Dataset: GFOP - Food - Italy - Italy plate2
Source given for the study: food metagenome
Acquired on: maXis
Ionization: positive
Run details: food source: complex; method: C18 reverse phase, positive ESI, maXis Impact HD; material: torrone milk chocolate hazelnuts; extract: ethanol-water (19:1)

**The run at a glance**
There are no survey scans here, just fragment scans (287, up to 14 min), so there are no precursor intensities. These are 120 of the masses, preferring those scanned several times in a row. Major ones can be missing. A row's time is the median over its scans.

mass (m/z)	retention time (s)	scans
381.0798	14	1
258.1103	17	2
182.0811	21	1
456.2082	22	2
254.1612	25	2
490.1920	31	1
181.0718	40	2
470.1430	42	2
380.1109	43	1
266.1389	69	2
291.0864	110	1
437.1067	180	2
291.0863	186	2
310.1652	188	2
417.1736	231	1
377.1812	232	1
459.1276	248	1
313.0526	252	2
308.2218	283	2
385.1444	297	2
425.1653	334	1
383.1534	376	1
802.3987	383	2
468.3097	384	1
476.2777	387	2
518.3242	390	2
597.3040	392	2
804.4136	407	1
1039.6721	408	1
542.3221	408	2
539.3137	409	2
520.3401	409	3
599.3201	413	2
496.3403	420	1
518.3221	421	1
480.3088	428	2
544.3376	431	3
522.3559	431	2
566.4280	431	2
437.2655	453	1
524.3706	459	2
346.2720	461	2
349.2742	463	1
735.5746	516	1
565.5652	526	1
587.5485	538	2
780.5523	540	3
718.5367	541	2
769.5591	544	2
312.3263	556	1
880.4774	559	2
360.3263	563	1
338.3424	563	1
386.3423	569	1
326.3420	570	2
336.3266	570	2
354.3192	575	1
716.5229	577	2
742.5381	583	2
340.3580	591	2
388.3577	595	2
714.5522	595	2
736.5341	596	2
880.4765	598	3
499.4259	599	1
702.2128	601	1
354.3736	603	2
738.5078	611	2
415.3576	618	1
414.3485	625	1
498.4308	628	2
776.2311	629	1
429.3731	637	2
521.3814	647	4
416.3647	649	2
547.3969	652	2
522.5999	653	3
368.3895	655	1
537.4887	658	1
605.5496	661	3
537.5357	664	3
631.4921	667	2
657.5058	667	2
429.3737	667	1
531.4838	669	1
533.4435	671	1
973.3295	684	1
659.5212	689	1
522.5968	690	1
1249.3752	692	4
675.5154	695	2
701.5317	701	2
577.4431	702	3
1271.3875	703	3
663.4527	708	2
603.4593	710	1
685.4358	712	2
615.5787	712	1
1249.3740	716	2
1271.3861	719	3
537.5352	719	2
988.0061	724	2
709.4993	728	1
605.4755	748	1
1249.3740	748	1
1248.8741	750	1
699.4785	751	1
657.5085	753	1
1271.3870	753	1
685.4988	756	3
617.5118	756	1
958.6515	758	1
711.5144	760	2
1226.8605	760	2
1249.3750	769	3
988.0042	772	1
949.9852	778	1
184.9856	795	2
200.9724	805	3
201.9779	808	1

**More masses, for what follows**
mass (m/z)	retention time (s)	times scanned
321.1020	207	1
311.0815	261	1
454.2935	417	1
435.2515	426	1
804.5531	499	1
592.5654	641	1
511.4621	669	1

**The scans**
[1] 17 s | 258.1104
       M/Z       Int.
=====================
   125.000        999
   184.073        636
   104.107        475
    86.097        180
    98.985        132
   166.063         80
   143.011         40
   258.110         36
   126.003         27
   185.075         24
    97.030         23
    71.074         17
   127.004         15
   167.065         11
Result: C8H20NO6P, seen as [M+H]+. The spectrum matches Glycero-3-phosphocholine, C[N+](C)(C)CCOP(=O)([O-])OCC(O)CO (MSI level 2). (Glycerophospholipids).
Peaks:
m/z 86.097 C5H12N+ loss of C3H9O6P
m/z 98.985 H4O4P+ loss of C8H17NO2
m/z 104.107 C5H14NO+ choline
m/z 125.000 C2H6O4P+ loss of C6H15NO2
m/z 166.063 C5H13NO3P+ from *P(=O)([O-])OCC[N+](C)(C)C
m/z 184.073 C5H15NO4P+ phosphocholine head group
m/z 258.110 C8H21NO6P+ precursor

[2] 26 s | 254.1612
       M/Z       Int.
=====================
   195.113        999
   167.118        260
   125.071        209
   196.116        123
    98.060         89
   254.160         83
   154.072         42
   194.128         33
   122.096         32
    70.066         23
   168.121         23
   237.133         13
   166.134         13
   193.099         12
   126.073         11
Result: Tentatively Verpacamide A, NC(N)=NCCCC1NC(=O)C2CCCN2C1=O or a related isomer (C11H19N5O2, [M+H]+). (p = 0.68). Likely class: Carboxylic acids and derivatives.
Peaks:
m/z 98.060 C5H8NO+ loss of C6H12N4O
m/z 125.071 C6H9N2O+ loss of C5H11N3O
m/z 154.072 C5H8N5O+ loss of C6H12O
m/z 167.118 C9H15N2O+ loss of C2H5N3O
m/z 195.113 C10H15N2O2+ loss of CH5N3
m/z 254.160 C11H20N5O2+ precursor

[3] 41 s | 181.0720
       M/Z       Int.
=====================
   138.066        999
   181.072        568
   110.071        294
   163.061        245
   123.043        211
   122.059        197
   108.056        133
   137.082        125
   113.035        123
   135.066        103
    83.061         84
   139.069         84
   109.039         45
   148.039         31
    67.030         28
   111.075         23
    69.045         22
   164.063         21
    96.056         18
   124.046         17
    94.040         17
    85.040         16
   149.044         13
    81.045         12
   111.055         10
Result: Theobromine, C7H8N4O2, [M+H]+, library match (level 2). SMILES c12ncn(C)c1c(=O)[nH]c(=O)n2C. Compound class: Imidazopyrimidines.
Peaks:
m/z 69.045 C3H5N2+ loss of C4H4N2O2
m/z 83.061 C4H7N2+ loss of C3H2N2O2
m/z 108.056 C5H6N3+ loss of C2H3NO2
m/z 109.039 C5H5N2O+ loss of C2H4N2O
m/z 110.071 C5H8N3+ loss of C2HNO2
m/z 113.035 C4H5N2O2+ loss of C3H4N2
m/z 122.059 C5H6N4+•
m/z 123.043 C5H5N3O+•
m/z 135.066 C6H7N4+ loss of CH2O2
m/z 137.082 C6H9N4+ loss of CO2
m/z 138.066 C6H8N3O+ loss of HNCO
m/z 163.061 C7H7N4O+ loss of H2O
m/z 181.072 C7H9N4O2+ precursor

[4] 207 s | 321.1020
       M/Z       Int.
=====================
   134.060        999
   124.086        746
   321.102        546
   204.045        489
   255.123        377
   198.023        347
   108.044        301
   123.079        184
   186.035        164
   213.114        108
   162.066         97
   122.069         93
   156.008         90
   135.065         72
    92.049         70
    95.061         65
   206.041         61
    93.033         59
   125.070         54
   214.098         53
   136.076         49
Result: N4-Acetylsulfamethazine, C14H16N4O3S, [M+H]+, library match (level 2). SMILES CC(=O)Nc1ccc(S(=O)(=O)Nc2nc(C)cc(C)n2)cc1.
Peaks:
m/z 92.049 C6H6N+
m/z 93.033 C6H5O+
m/z 95.061 C5H7N2+
m/z 108.044 C6H6NO+
m/z 123.079 C6H9N3+•
m/z 124.086 C6H10N3+ from *Nc1nc(C)cc(C)n1
m/z 125.070 C6H9N2O+ loss of C8H8N2O2S
m/z 134.060 C8H8NO+ from *c1ccc(NC(C)=O)cc1
m/z 136.076 C8H10NO+ from *c1ccc(NC(C)=O)cc1
m/z 162.066 C8H8N3O+ loss of C6H9NO2S
m/z 186.035 C8H10O3S+•
m/z 198.023 C8H8NO3S+ from *S(=O)(=O)c1ccc(NC(C)=O)cc1
m/z 204.045 C6H10N3O3S+ loss of C8H7N
m/z 213.114 C12H13N4+ loss of C2H4O3S
m/z 214.098 C12H12N3O+ loss of C2H5NO2S
m/z 255.123 C14H15N4O+ loss of H2O2S
m/z 321.102 C14H17N4O3S+ precursor

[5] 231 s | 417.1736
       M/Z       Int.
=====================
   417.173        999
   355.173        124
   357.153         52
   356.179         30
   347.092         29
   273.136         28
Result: Tentatively CCCC(C)OC1OC(COC(=O)CC(C)(O)CC(=O)O)C(O)C(O)C1O or a related isomer (C17H30O10, [M+Na]+). (p = 0.51).
Structure candidates for C17H30O10 [M+Na]+, most likely first:
CCCC(C)OC1OC(COC(=O)CC(C)(O)CC(=O)O)C(O)C(O)C1O, p=0.41
other, p=0.59
Peaks:
m/z 355.173 C16H28NaO7+ loss of CH2O3
m/z 357.153 C15H26NaO8+ loss of C2H4O2
m/z 417.173 C17H30NaO10+ precursor

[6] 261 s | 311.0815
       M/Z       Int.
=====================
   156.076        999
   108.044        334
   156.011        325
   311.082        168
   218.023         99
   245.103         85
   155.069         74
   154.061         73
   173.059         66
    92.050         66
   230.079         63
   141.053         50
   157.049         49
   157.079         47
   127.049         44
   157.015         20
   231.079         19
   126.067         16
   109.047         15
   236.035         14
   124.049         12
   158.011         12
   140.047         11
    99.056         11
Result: Likely Sulfadimethoxine, COc1cc(NS(=O)(=O)c2ccc(N)cc2)nc(OC)n1 (C12H14N4O4S, [M+H]+). (p = 0.79). Likely class: Benzene and substituted derivatives.
Structure candidates for C12H14N4O4S [M+H]+, most likely first:
Sulfadimethoxine, COc1cc(NS(=O)(=O)c2ccc(N)cc2)nc(OC)n1, p=0.79
sulphamoprine, COc1cc(OC)nc(NS(=O)(=O)c2ccc(N)cc2)n1, p=0.09
Sulfadoxine, COc1ncnc(NS(=O)(=O)c2ccc(N)cc2)c1OC, p=0.05
other, p=0.07
Peaks:
m/z 92.050 C6H6N+ from *c1ccc(N)cc1
m/z 108.044 C6H6NO+
m/z 154.061 C6H8N3O2+ from *Nc1cc(OC)nc(OC)n1
m/z 156.011 C6H6NO2S+ from *S(=O)(=O)c1ccc(N)cc1
m/z 156.076 C6H10N3O2+ from *Nc1cc(OC)nc(OC)n1
m/z 157.049 C7H9O4+ loss of C5H6N4S
m/z 218.023 C6H8N3O4S+ from *S(=O)(=O)Nc1cc(OC)nc(OC)n1
m/z 245.103 C12H13N4O2+ loss of H2O2S
m/z 311.082 C12H15N4O4S+ precursor

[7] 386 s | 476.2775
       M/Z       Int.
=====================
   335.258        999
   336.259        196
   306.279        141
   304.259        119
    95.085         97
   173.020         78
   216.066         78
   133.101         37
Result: Fragments are those of a lysophosphatidylethanolamine. Mass fits LPE 18:3, C23H42NO7P, as [M+H]+.
Peaks:
m/z 95.085 C7H11+
m/z 216.066 C12H10NO3+
m/z 306.279 C20H36NO+ loss of C3H7O6P
m/z 335.258 C21H35O3+ loss of C2H8NO4P

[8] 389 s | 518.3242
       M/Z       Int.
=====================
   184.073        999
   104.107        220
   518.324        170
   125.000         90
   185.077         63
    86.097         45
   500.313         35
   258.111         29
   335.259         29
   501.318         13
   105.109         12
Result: LPC 18:3, C26H48NO7P, [M+H]+; lysophosphatidylcholine by its class-specific fragments.
Peaks:
m/z 86.097 C5H12N+
m/z 104.107 C5H14NO+
m/z 125.000 C2H6O4P+
m/z 184.073 C5H15NO4P+
m/z 518.324 C26H49NO7P+ precursor

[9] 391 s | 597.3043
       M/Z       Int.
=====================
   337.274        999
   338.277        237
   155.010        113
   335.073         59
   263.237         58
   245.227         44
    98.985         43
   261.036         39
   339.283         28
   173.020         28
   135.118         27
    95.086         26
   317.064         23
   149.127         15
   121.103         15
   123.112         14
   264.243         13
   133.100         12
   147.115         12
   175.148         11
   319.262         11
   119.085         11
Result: Tentatively the lipid LPI 18:2 (C27H49O12P, [M+H]+). (p = 0.67).
Peaks:
m/z 98.985 H4O4P+
m/z 155.010 C3H8O5P+
m/z 245.227 C18H29+
m/z 263.237 C18H31O+
m/z 335.073 C9H20O11P+
m/z 337.274 C21H37O3+

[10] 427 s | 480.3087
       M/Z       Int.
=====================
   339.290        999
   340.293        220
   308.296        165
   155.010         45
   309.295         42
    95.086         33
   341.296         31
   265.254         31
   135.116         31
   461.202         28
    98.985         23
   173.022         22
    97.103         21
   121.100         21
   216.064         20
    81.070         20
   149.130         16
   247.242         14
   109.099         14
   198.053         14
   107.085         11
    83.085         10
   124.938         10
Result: Fragments are those of a lysophosphatidylethanolamine. Mass fits LPE 18:1, C23H46NO7P, as [M+H]+. Double-bond position and branching are not determined.
Peaks:
m/z 155.010 C3H8O5P+
m/z 308.296 C20H38NO+ loss of C3H9O6P
m/z 339.290 C21H39O3+ loss of C2H8NO4P

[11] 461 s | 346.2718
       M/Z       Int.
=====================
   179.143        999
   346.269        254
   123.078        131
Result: Likely the lipid NAE 18:2 (C20H37NO2, [M+Na]+). Another ion of the same compound would help confirm this. (p = 0.74).
Peaks:
m/z 123.078 C6H12NaO+
m/z 179.143 C12H19O+ loss of C8H18NNaO
m/z 346.269 C20H37NNaO2+ precursor

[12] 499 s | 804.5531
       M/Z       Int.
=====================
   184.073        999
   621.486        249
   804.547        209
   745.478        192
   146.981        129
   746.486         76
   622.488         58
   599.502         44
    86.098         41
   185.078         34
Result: Lipid PC 38:7 (C46H78NO8P, [M+H]+); chains and positions are not fixed. (p = 0.94).
Peaks:
m/z 184.073 C5H15NO4P+
m/z 599.502 C39H67O4+
m/z 745.478 C43H70O8P+ loss of C3H9N
m/z 804.547 C46H79NO8P+ precursor

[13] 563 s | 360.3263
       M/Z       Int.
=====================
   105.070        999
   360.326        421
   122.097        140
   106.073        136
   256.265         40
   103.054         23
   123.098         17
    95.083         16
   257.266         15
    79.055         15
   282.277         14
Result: Likely C16 0 N-Acyl 2-phenylethylamine, CCCCCCCCCCCCCCCC(=O)NCCc1ccccc1 or a close isomer (C24H41NO, [M+H]+). (p = 0.80).
Peaks:
m/z 105.070 C8H9+
m/z 122.097 C8H12N+
m/z 360.326 C24H42NO+ precursor

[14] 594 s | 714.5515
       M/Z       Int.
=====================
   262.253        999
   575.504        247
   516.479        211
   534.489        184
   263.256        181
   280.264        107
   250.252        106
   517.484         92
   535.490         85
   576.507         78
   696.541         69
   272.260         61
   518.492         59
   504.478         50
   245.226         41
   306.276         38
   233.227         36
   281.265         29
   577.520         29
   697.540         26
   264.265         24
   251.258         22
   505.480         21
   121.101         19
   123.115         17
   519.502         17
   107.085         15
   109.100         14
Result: Tentatively the lipid HexCer 34:2;O3 (C40H75NO9, [M+H]+). (p = 0.54).
Peaks:
m/z 245.226 C18H29+
m/z 250.252 C17H32N+
m/z 262.253 C18H32N+
m/z 280.264 C18H34NO+
m/z 504.478 C33H62NO2+
m/z 516.479 C34H62NO2+ loss of C6H14O7
m/z 518.492 C34H64NO2+ loss of C6H12O7
m/z 534.489 C34H64NO3+ loss of C6H12O6
m/z 535.490 C38H63O+
m/z 575.504 C37H67O4+ loss of C3H9NO5
m/z 696.541 C40H74NO8+ loss of H2O

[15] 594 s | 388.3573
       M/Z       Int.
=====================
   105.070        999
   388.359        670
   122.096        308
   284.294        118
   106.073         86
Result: Tentatively N-(2-phenylethyl)octadecanamide, CCCCCCCCCCCCCCCCCC(=O)NCCc1ccccc1 or a related isomer (C26H45NO, [M+H]+). The candidate was generated in silico. (p = 0.68). Likely class: Fatty Acyls.
Peaks:
m/z 105.070 C8H9+
m/z 122.096 C8H12N+
m/z 284.294 C18H38NO+ loss of C8H8
m/z 388.359 C26H46NO+ precursor

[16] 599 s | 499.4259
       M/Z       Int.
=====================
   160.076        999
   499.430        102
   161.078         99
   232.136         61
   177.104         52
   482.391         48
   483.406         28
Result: Likely N-behenoyl-5-hydroxytryptamide, CCCCCCCCCCCCCCCCCCCCCC(=O)NCCc1c[nH]c2ccc(O)cc12 or a close isomer (C32H54N2O2, [M+H]+). (p = 0.88). Likely class: Indoles and derivatives.
Peaks:
m/z 160.076 C10H10NO+
m/z 499.430 C32H55N2O2+ precursor

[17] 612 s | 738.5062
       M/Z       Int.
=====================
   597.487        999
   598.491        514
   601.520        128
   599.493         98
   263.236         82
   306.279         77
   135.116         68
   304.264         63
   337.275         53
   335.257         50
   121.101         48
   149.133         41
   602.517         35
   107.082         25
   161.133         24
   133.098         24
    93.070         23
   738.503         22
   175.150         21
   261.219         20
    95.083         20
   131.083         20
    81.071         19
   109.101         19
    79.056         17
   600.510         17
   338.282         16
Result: [M+H]+ of PE 36:5, C41H72NO8P (rule-based lipid annotation). Only the total of carbons and double bonds is known.
Peaks:
m/z 121.101 C9H13+
m/z 135.116 C10H15+
m/z 149.133 C11H17+
m/z 263.236 C18H31O+
m/z 304.264 C20H34NO+
m/z 306.279 C20H36NO+
m/z 335.257 C21H35O3+
m/z 597.487 C39H65O4+ loss of C2H8NO4P
m/z 601.520 C39H69O4+ loss of C2H4NO4P
m/z 738.503 C41H73NO8P+ precursor

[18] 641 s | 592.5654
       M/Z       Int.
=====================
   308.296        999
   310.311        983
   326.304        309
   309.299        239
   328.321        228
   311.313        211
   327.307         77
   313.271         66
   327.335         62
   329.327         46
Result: Tentatively 2-(octadecanoylamino)ethyl (Z)-octadec-9-enoate, CCCCCCCCC=CCCCCCCCC(=O)OCCNC(=O)CCCCCCCCCCCCCCCCC or a related isomer (C38H73NO3, [M+H]+). (p = 0.56). Likely class: Fatty Acyls.
Peaks:
m/z 308.296 C20H38NO+
m/z 310.311 C20H40NO+
m/z 326.304 C20H40NO2+
m/z 328.321 C20H42NO2+

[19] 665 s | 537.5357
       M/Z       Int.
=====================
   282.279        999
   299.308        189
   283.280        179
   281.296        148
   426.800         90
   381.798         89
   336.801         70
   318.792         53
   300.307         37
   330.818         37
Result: Tentatively N-[2-(hexadecanoylamino)ethyl]hexadecanamide, CCCCCCCCCCCCCCCC(=O)NCCNC(=O)CCCCCCCCCCCCCCC or a related isomer (C34H68N2O2, [M+H]+). (p = 0.66). Likely class: Fatty Acyls.
Peaks:
m/z 281.296 C18H37N2+
m/z 282.279 C18H36NO+

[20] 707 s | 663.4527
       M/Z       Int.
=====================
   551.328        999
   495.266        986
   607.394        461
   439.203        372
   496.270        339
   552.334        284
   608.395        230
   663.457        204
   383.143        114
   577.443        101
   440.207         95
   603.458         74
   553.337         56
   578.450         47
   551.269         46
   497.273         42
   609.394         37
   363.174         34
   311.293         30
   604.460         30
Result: [M+H]+, C42H63O4P, c1(C(C)(C)C)cc(C(C)(C)C)ccc1OP(=O)(Oc1ccc(C(C)(C)C)cc1C(C)(C)C)Oc1ccc(C(C)(C)C)cc1C(C)(C)C, Tris(2,4-di-tert-butylphenyl)phosphate [level 2].
Peaks:
m/z 439.203 C26H32O4P+
m/z 495.266 C30H40O4P+ loss of C12H24
m/z 551.328 C34H48O4P+ loss of C8H16
m/z 663.457 C42H64O4P+ precursor

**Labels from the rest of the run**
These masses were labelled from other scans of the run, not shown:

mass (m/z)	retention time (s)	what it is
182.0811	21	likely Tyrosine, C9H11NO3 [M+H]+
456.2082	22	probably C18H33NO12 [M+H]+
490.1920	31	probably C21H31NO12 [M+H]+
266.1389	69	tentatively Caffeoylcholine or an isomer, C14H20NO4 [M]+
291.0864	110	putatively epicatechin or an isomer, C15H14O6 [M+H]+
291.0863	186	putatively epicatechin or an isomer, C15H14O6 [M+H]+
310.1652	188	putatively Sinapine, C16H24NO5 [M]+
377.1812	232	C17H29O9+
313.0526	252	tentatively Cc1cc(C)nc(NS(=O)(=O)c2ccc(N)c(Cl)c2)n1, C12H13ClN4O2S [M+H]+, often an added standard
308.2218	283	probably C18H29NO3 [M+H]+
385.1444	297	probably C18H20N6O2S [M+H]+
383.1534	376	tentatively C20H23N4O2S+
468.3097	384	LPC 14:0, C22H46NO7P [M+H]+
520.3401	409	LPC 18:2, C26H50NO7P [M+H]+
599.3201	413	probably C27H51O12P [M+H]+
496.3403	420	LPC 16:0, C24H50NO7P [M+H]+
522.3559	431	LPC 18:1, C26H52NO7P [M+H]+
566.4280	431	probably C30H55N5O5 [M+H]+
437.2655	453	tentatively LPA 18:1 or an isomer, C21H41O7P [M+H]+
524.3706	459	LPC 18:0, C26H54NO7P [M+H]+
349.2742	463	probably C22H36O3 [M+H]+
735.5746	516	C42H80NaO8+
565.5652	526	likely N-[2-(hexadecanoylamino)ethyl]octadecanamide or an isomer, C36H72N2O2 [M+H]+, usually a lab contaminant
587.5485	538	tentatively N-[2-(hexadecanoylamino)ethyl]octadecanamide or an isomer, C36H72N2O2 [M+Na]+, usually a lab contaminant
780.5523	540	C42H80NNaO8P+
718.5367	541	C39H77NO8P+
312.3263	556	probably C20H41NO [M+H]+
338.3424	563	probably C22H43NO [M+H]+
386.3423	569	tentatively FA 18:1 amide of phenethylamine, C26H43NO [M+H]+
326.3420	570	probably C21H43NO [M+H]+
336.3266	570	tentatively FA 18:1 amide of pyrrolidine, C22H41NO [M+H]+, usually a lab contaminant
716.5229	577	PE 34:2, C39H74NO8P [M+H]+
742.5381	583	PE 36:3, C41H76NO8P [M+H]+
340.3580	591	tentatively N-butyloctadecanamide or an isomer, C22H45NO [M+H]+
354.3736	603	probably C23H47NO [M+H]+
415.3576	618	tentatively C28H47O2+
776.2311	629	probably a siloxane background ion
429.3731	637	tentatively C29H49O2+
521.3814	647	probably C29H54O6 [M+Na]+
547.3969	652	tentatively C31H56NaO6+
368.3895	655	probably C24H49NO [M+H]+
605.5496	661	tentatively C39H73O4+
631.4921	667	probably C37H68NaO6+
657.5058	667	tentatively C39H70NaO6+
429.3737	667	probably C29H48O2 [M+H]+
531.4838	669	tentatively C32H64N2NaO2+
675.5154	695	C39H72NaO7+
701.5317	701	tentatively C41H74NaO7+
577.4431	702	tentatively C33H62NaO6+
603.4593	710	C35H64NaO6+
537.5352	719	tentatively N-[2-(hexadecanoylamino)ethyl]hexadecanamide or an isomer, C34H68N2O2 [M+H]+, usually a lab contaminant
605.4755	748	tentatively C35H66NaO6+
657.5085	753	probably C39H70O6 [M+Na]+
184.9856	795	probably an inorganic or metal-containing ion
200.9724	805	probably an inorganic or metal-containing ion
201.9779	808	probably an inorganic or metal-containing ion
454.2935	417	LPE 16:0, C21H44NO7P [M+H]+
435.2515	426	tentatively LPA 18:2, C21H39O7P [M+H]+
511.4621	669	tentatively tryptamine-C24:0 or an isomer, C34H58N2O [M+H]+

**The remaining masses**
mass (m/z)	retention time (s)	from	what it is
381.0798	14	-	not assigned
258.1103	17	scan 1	putatively Glycero-3-phosphocholine, C8H20NO6P [M+H]+
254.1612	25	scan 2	tentatively Verpacamide A or an isomer, C11H19N5O2 [M+H]+
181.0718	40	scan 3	putatively Theobromine, C7H8N4O2 [M+H]+
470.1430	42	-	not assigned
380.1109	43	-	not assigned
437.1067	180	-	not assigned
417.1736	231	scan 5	tentatively CCCC(C)OC1OC(COC(=O)CC(C)(O)CC(=O)O)C(O)C(O)C1O or an isomer, C17H30O10 [M+Na]+
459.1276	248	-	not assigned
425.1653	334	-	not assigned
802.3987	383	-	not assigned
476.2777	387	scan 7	LPE 18:3, C23H42NO7P [M+H]+
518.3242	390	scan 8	LPC 18:3, C26H48NO7P [M+H]+
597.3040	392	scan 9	tentatively LPI 18:2, C27H49O12P [M+H]+
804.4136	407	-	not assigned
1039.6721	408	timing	probably [2M+H]+ of the molecule that gives 520.3401 (LPC 18:2)
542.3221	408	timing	probably [M+Na]+ of the molecule that gives 520.3401 (LPC 18:2)
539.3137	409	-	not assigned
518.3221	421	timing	probably [M+Na]+ of the molecule that gives 496.3403 (LPC 16:0)
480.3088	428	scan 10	LPE 18:1, C23H46NO7P [M+H]+
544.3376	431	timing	probably [M+Na]+ of the molecule that gives 522.3559 (LPC 18:1)
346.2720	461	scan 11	likely NAE 18:2, C20H37NO2 [M+Na]+
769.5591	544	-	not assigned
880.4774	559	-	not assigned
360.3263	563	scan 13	likely C16 0 N-Acyl 2-phenylethylamine or an isomer, C24H41NO [M+H]+
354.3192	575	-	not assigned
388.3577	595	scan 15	tentatively N-(2-phenylethyl)octadecanamide or an isomer, C26H45NO [M+H]+
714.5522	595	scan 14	tentatively HexCer 34:2;O3, C40H75NO9 [M+H]+
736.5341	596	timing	probably [M+Na]+ of the molecule that gives 714.5522 (tentatively HexCer 34:2;O3)
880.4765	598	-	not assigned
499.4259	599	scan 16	likely N-behenoyl-5-hydroxytryptamide or an isomer, C32H54N2O2 [M+H]+
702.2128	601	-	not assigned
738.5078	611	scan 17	PE 36:5, C41H72NO8P [M+H]+
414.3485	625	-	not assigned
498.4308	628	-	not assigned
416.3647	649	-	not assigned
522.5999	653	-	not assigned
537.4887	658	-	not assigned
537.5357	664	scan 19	tentatively N-[2-(hexadecanoylamino)ethyl]hexadecanamide or an isomer, C34H68N2O2 [M+H]+, usually a lab contaminant
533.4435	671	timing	probably [M+Na]+ of the molecule that gives 511.4621 (tentatively tryptamine-C24:0 or an isomer)
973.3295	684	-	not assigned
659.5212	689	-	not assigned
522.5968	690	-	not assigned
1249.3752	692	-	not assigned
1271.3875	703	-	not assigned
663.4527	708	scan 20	putatively Tris(2,4-di-tert-butylphenyl)phosphate, C42H63O4P [M+H]+, usually a lab contaminant
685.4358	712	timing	probably [M+Na]+ of the molecule that gives 663.4527 (putatively Tris(2,4-di-tert-butylphenyl)phosphate), usually a lab contaminant
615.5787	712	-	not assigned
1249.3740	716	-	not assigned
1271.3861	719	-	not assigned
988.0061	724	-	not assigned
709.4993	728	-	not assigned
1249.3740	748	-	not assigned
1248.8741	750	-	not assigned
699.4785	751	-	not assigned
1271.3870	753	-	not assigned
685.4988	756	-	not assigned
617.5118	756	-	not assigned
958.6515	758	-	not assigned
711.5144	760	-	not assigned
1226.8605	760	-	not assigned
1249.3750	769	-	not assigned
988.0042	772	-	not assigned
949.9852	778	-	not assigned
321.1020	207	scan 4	putatively N4-Acetylsulfamethazine, C14H16N4O3S [M+H]+
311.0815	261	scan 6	likely Sulfadimethoxine, C12H14N4O4S [M+H]+, often an added standard
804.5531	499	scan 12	PC 38:7, C46H78NO8P [M+H]+
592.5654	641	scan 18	tentatively 2-(octadecanoylamino)ethyl (Z)-octadec-9-enoate or an isomer, C38H73NO3 [M+H]+

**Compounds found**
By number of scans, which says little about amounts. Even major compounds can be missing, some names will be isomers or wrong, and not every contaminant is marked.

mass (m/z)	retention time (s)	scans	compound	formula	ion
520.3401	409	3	LPC 18:2	C26H50NO7P	[M+H]+
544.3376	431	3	LPC 18:1	C26H52NO7P	probably [M+Na]+
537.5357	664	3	tentatively N-[2-(hexadecanoylamino)ethyl]hexadecanamide or an isomer, usually a lab contaminant	C34H68N2O2	[M+H]+
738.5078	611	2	PE 36:5	C41H72NO8P	[M+H]+
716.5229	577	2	PE 34:2	C39H74NO8P	[M+H]+
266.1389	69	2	tentatively Caffeoylcholine or an isomer	C14H20NO4	[M]+
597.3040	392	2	tentatively LPI 18:2	C27H49O12P	[M+H]+
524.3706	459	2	LPC 18:0	C26H54NO7P	[M+H]+
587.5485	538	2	tentatively N-[2-(hexadecanoylamino)ethyl]octadecanamide or an isomer, usually a lab contaminant	C36H72N2O2	[M+Na]+
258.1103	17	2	putatively Glycero-3-phosphocholine	C8H20NO6P	[M+H]+
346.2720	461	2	likely NAE 18:2	C20H37NO2	[M+Na]+
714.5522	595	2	tentatively HexCer 34:2;O3	C40H75NO9	[M+H]+
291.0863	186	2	putatively epicatechin or an isomer	C15H14O6	[M+H]+
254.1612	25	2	tentatively Verpacamide A or an isomer	C11H19N5O2	[M+H]+
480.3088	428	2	LPE 18:1	C23H46NO7P	[M+H]+
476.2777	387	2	LPE 18:3	C23H42NO7P	[M+H]+
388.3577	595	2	tentatively N-(2-phenylethyl)octadecanamide or an isomer	C26H45NO	[M+H]+
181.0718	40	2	putatively Theobromine	C7H8N4O2	[M+H]+
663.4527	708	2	putatively Tris(2,4-di-tert-butylphenyl)phosphate, usually a lab contaminant	C42H63O4P	[M+H]+
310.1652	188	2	putatively Sinapine	C16H24NO5	[M]+
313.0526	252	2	tentatively Cc1cc(C)nc(NS(=O)(=O)c2ccc(N)c(Cl)c2)n1, often an added standard	C12H13ClN4O2S	[M+H]+
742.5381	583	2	PE 36:3	C41H76NO8P	[M+H]+
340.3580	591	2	tentatively N-butyloctadecanamide or an isomer	C22H45NO	[M+H]+
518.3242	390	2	LPC 18:3	C26H48NO7P	[M+H]+
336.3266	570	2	tentatively FA 18:1 amide of pyrrolidine, usually a lab contaminant	C22H41NO	[M+H]+
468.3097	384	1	LPC 14:0	C22H46NO7P	[M+H]+
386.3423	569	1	tentatively FA 18:1 amide of phenethylamine	C26H43NO	[M+H]+
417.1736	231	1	tentatively CCCC(C)OC1OC(COC(=O)CC(C)(O)CC(=O)O)C(O)C(O)C1O or an isomer	C17H30O10	[M+Na]+
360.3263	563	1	likely C16 0 N-Acyl 2-phenylethylamine or an isomer	C24H41NO	[M+H]+
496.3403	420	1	LPC 16:0	C24H50NO7P	[M+H]+
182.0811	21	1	likely Tyrosine	C9H11NO3	[M+H]+
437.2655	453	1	tentatively LPA 18:1 or an isomer	C21H41O7P	[M+H]+
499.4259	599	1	likely N-behenoyl-5-hydroxytryptamide or an isomer	C32H54N2O2	[M+H]+
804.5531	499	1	PC 38:7	C46H78NO8P	[M+H]+
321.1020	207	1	putatively N4-Acetylsulfamethazine	C14H16N4O3S	[M+H]+
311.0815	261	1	likely Sulfadimethoxine, often an added standard	C12H14N4O4S	[M+H]+
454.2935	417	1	LPE 16:0	C21H44NO7P	[M+H]+
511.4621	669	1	tentatively tryptamine-C24:0 or an isomer	C34H58N2O	[M+H]+
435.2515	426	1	tentatively LPA 18:2	C21H39O7P	[M+H]+
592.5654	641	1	tentatively 2-(octadecanoylamino)ethyl (Z)-octadec-9-enoate or an isomer	C38H73NO3	[M+H]+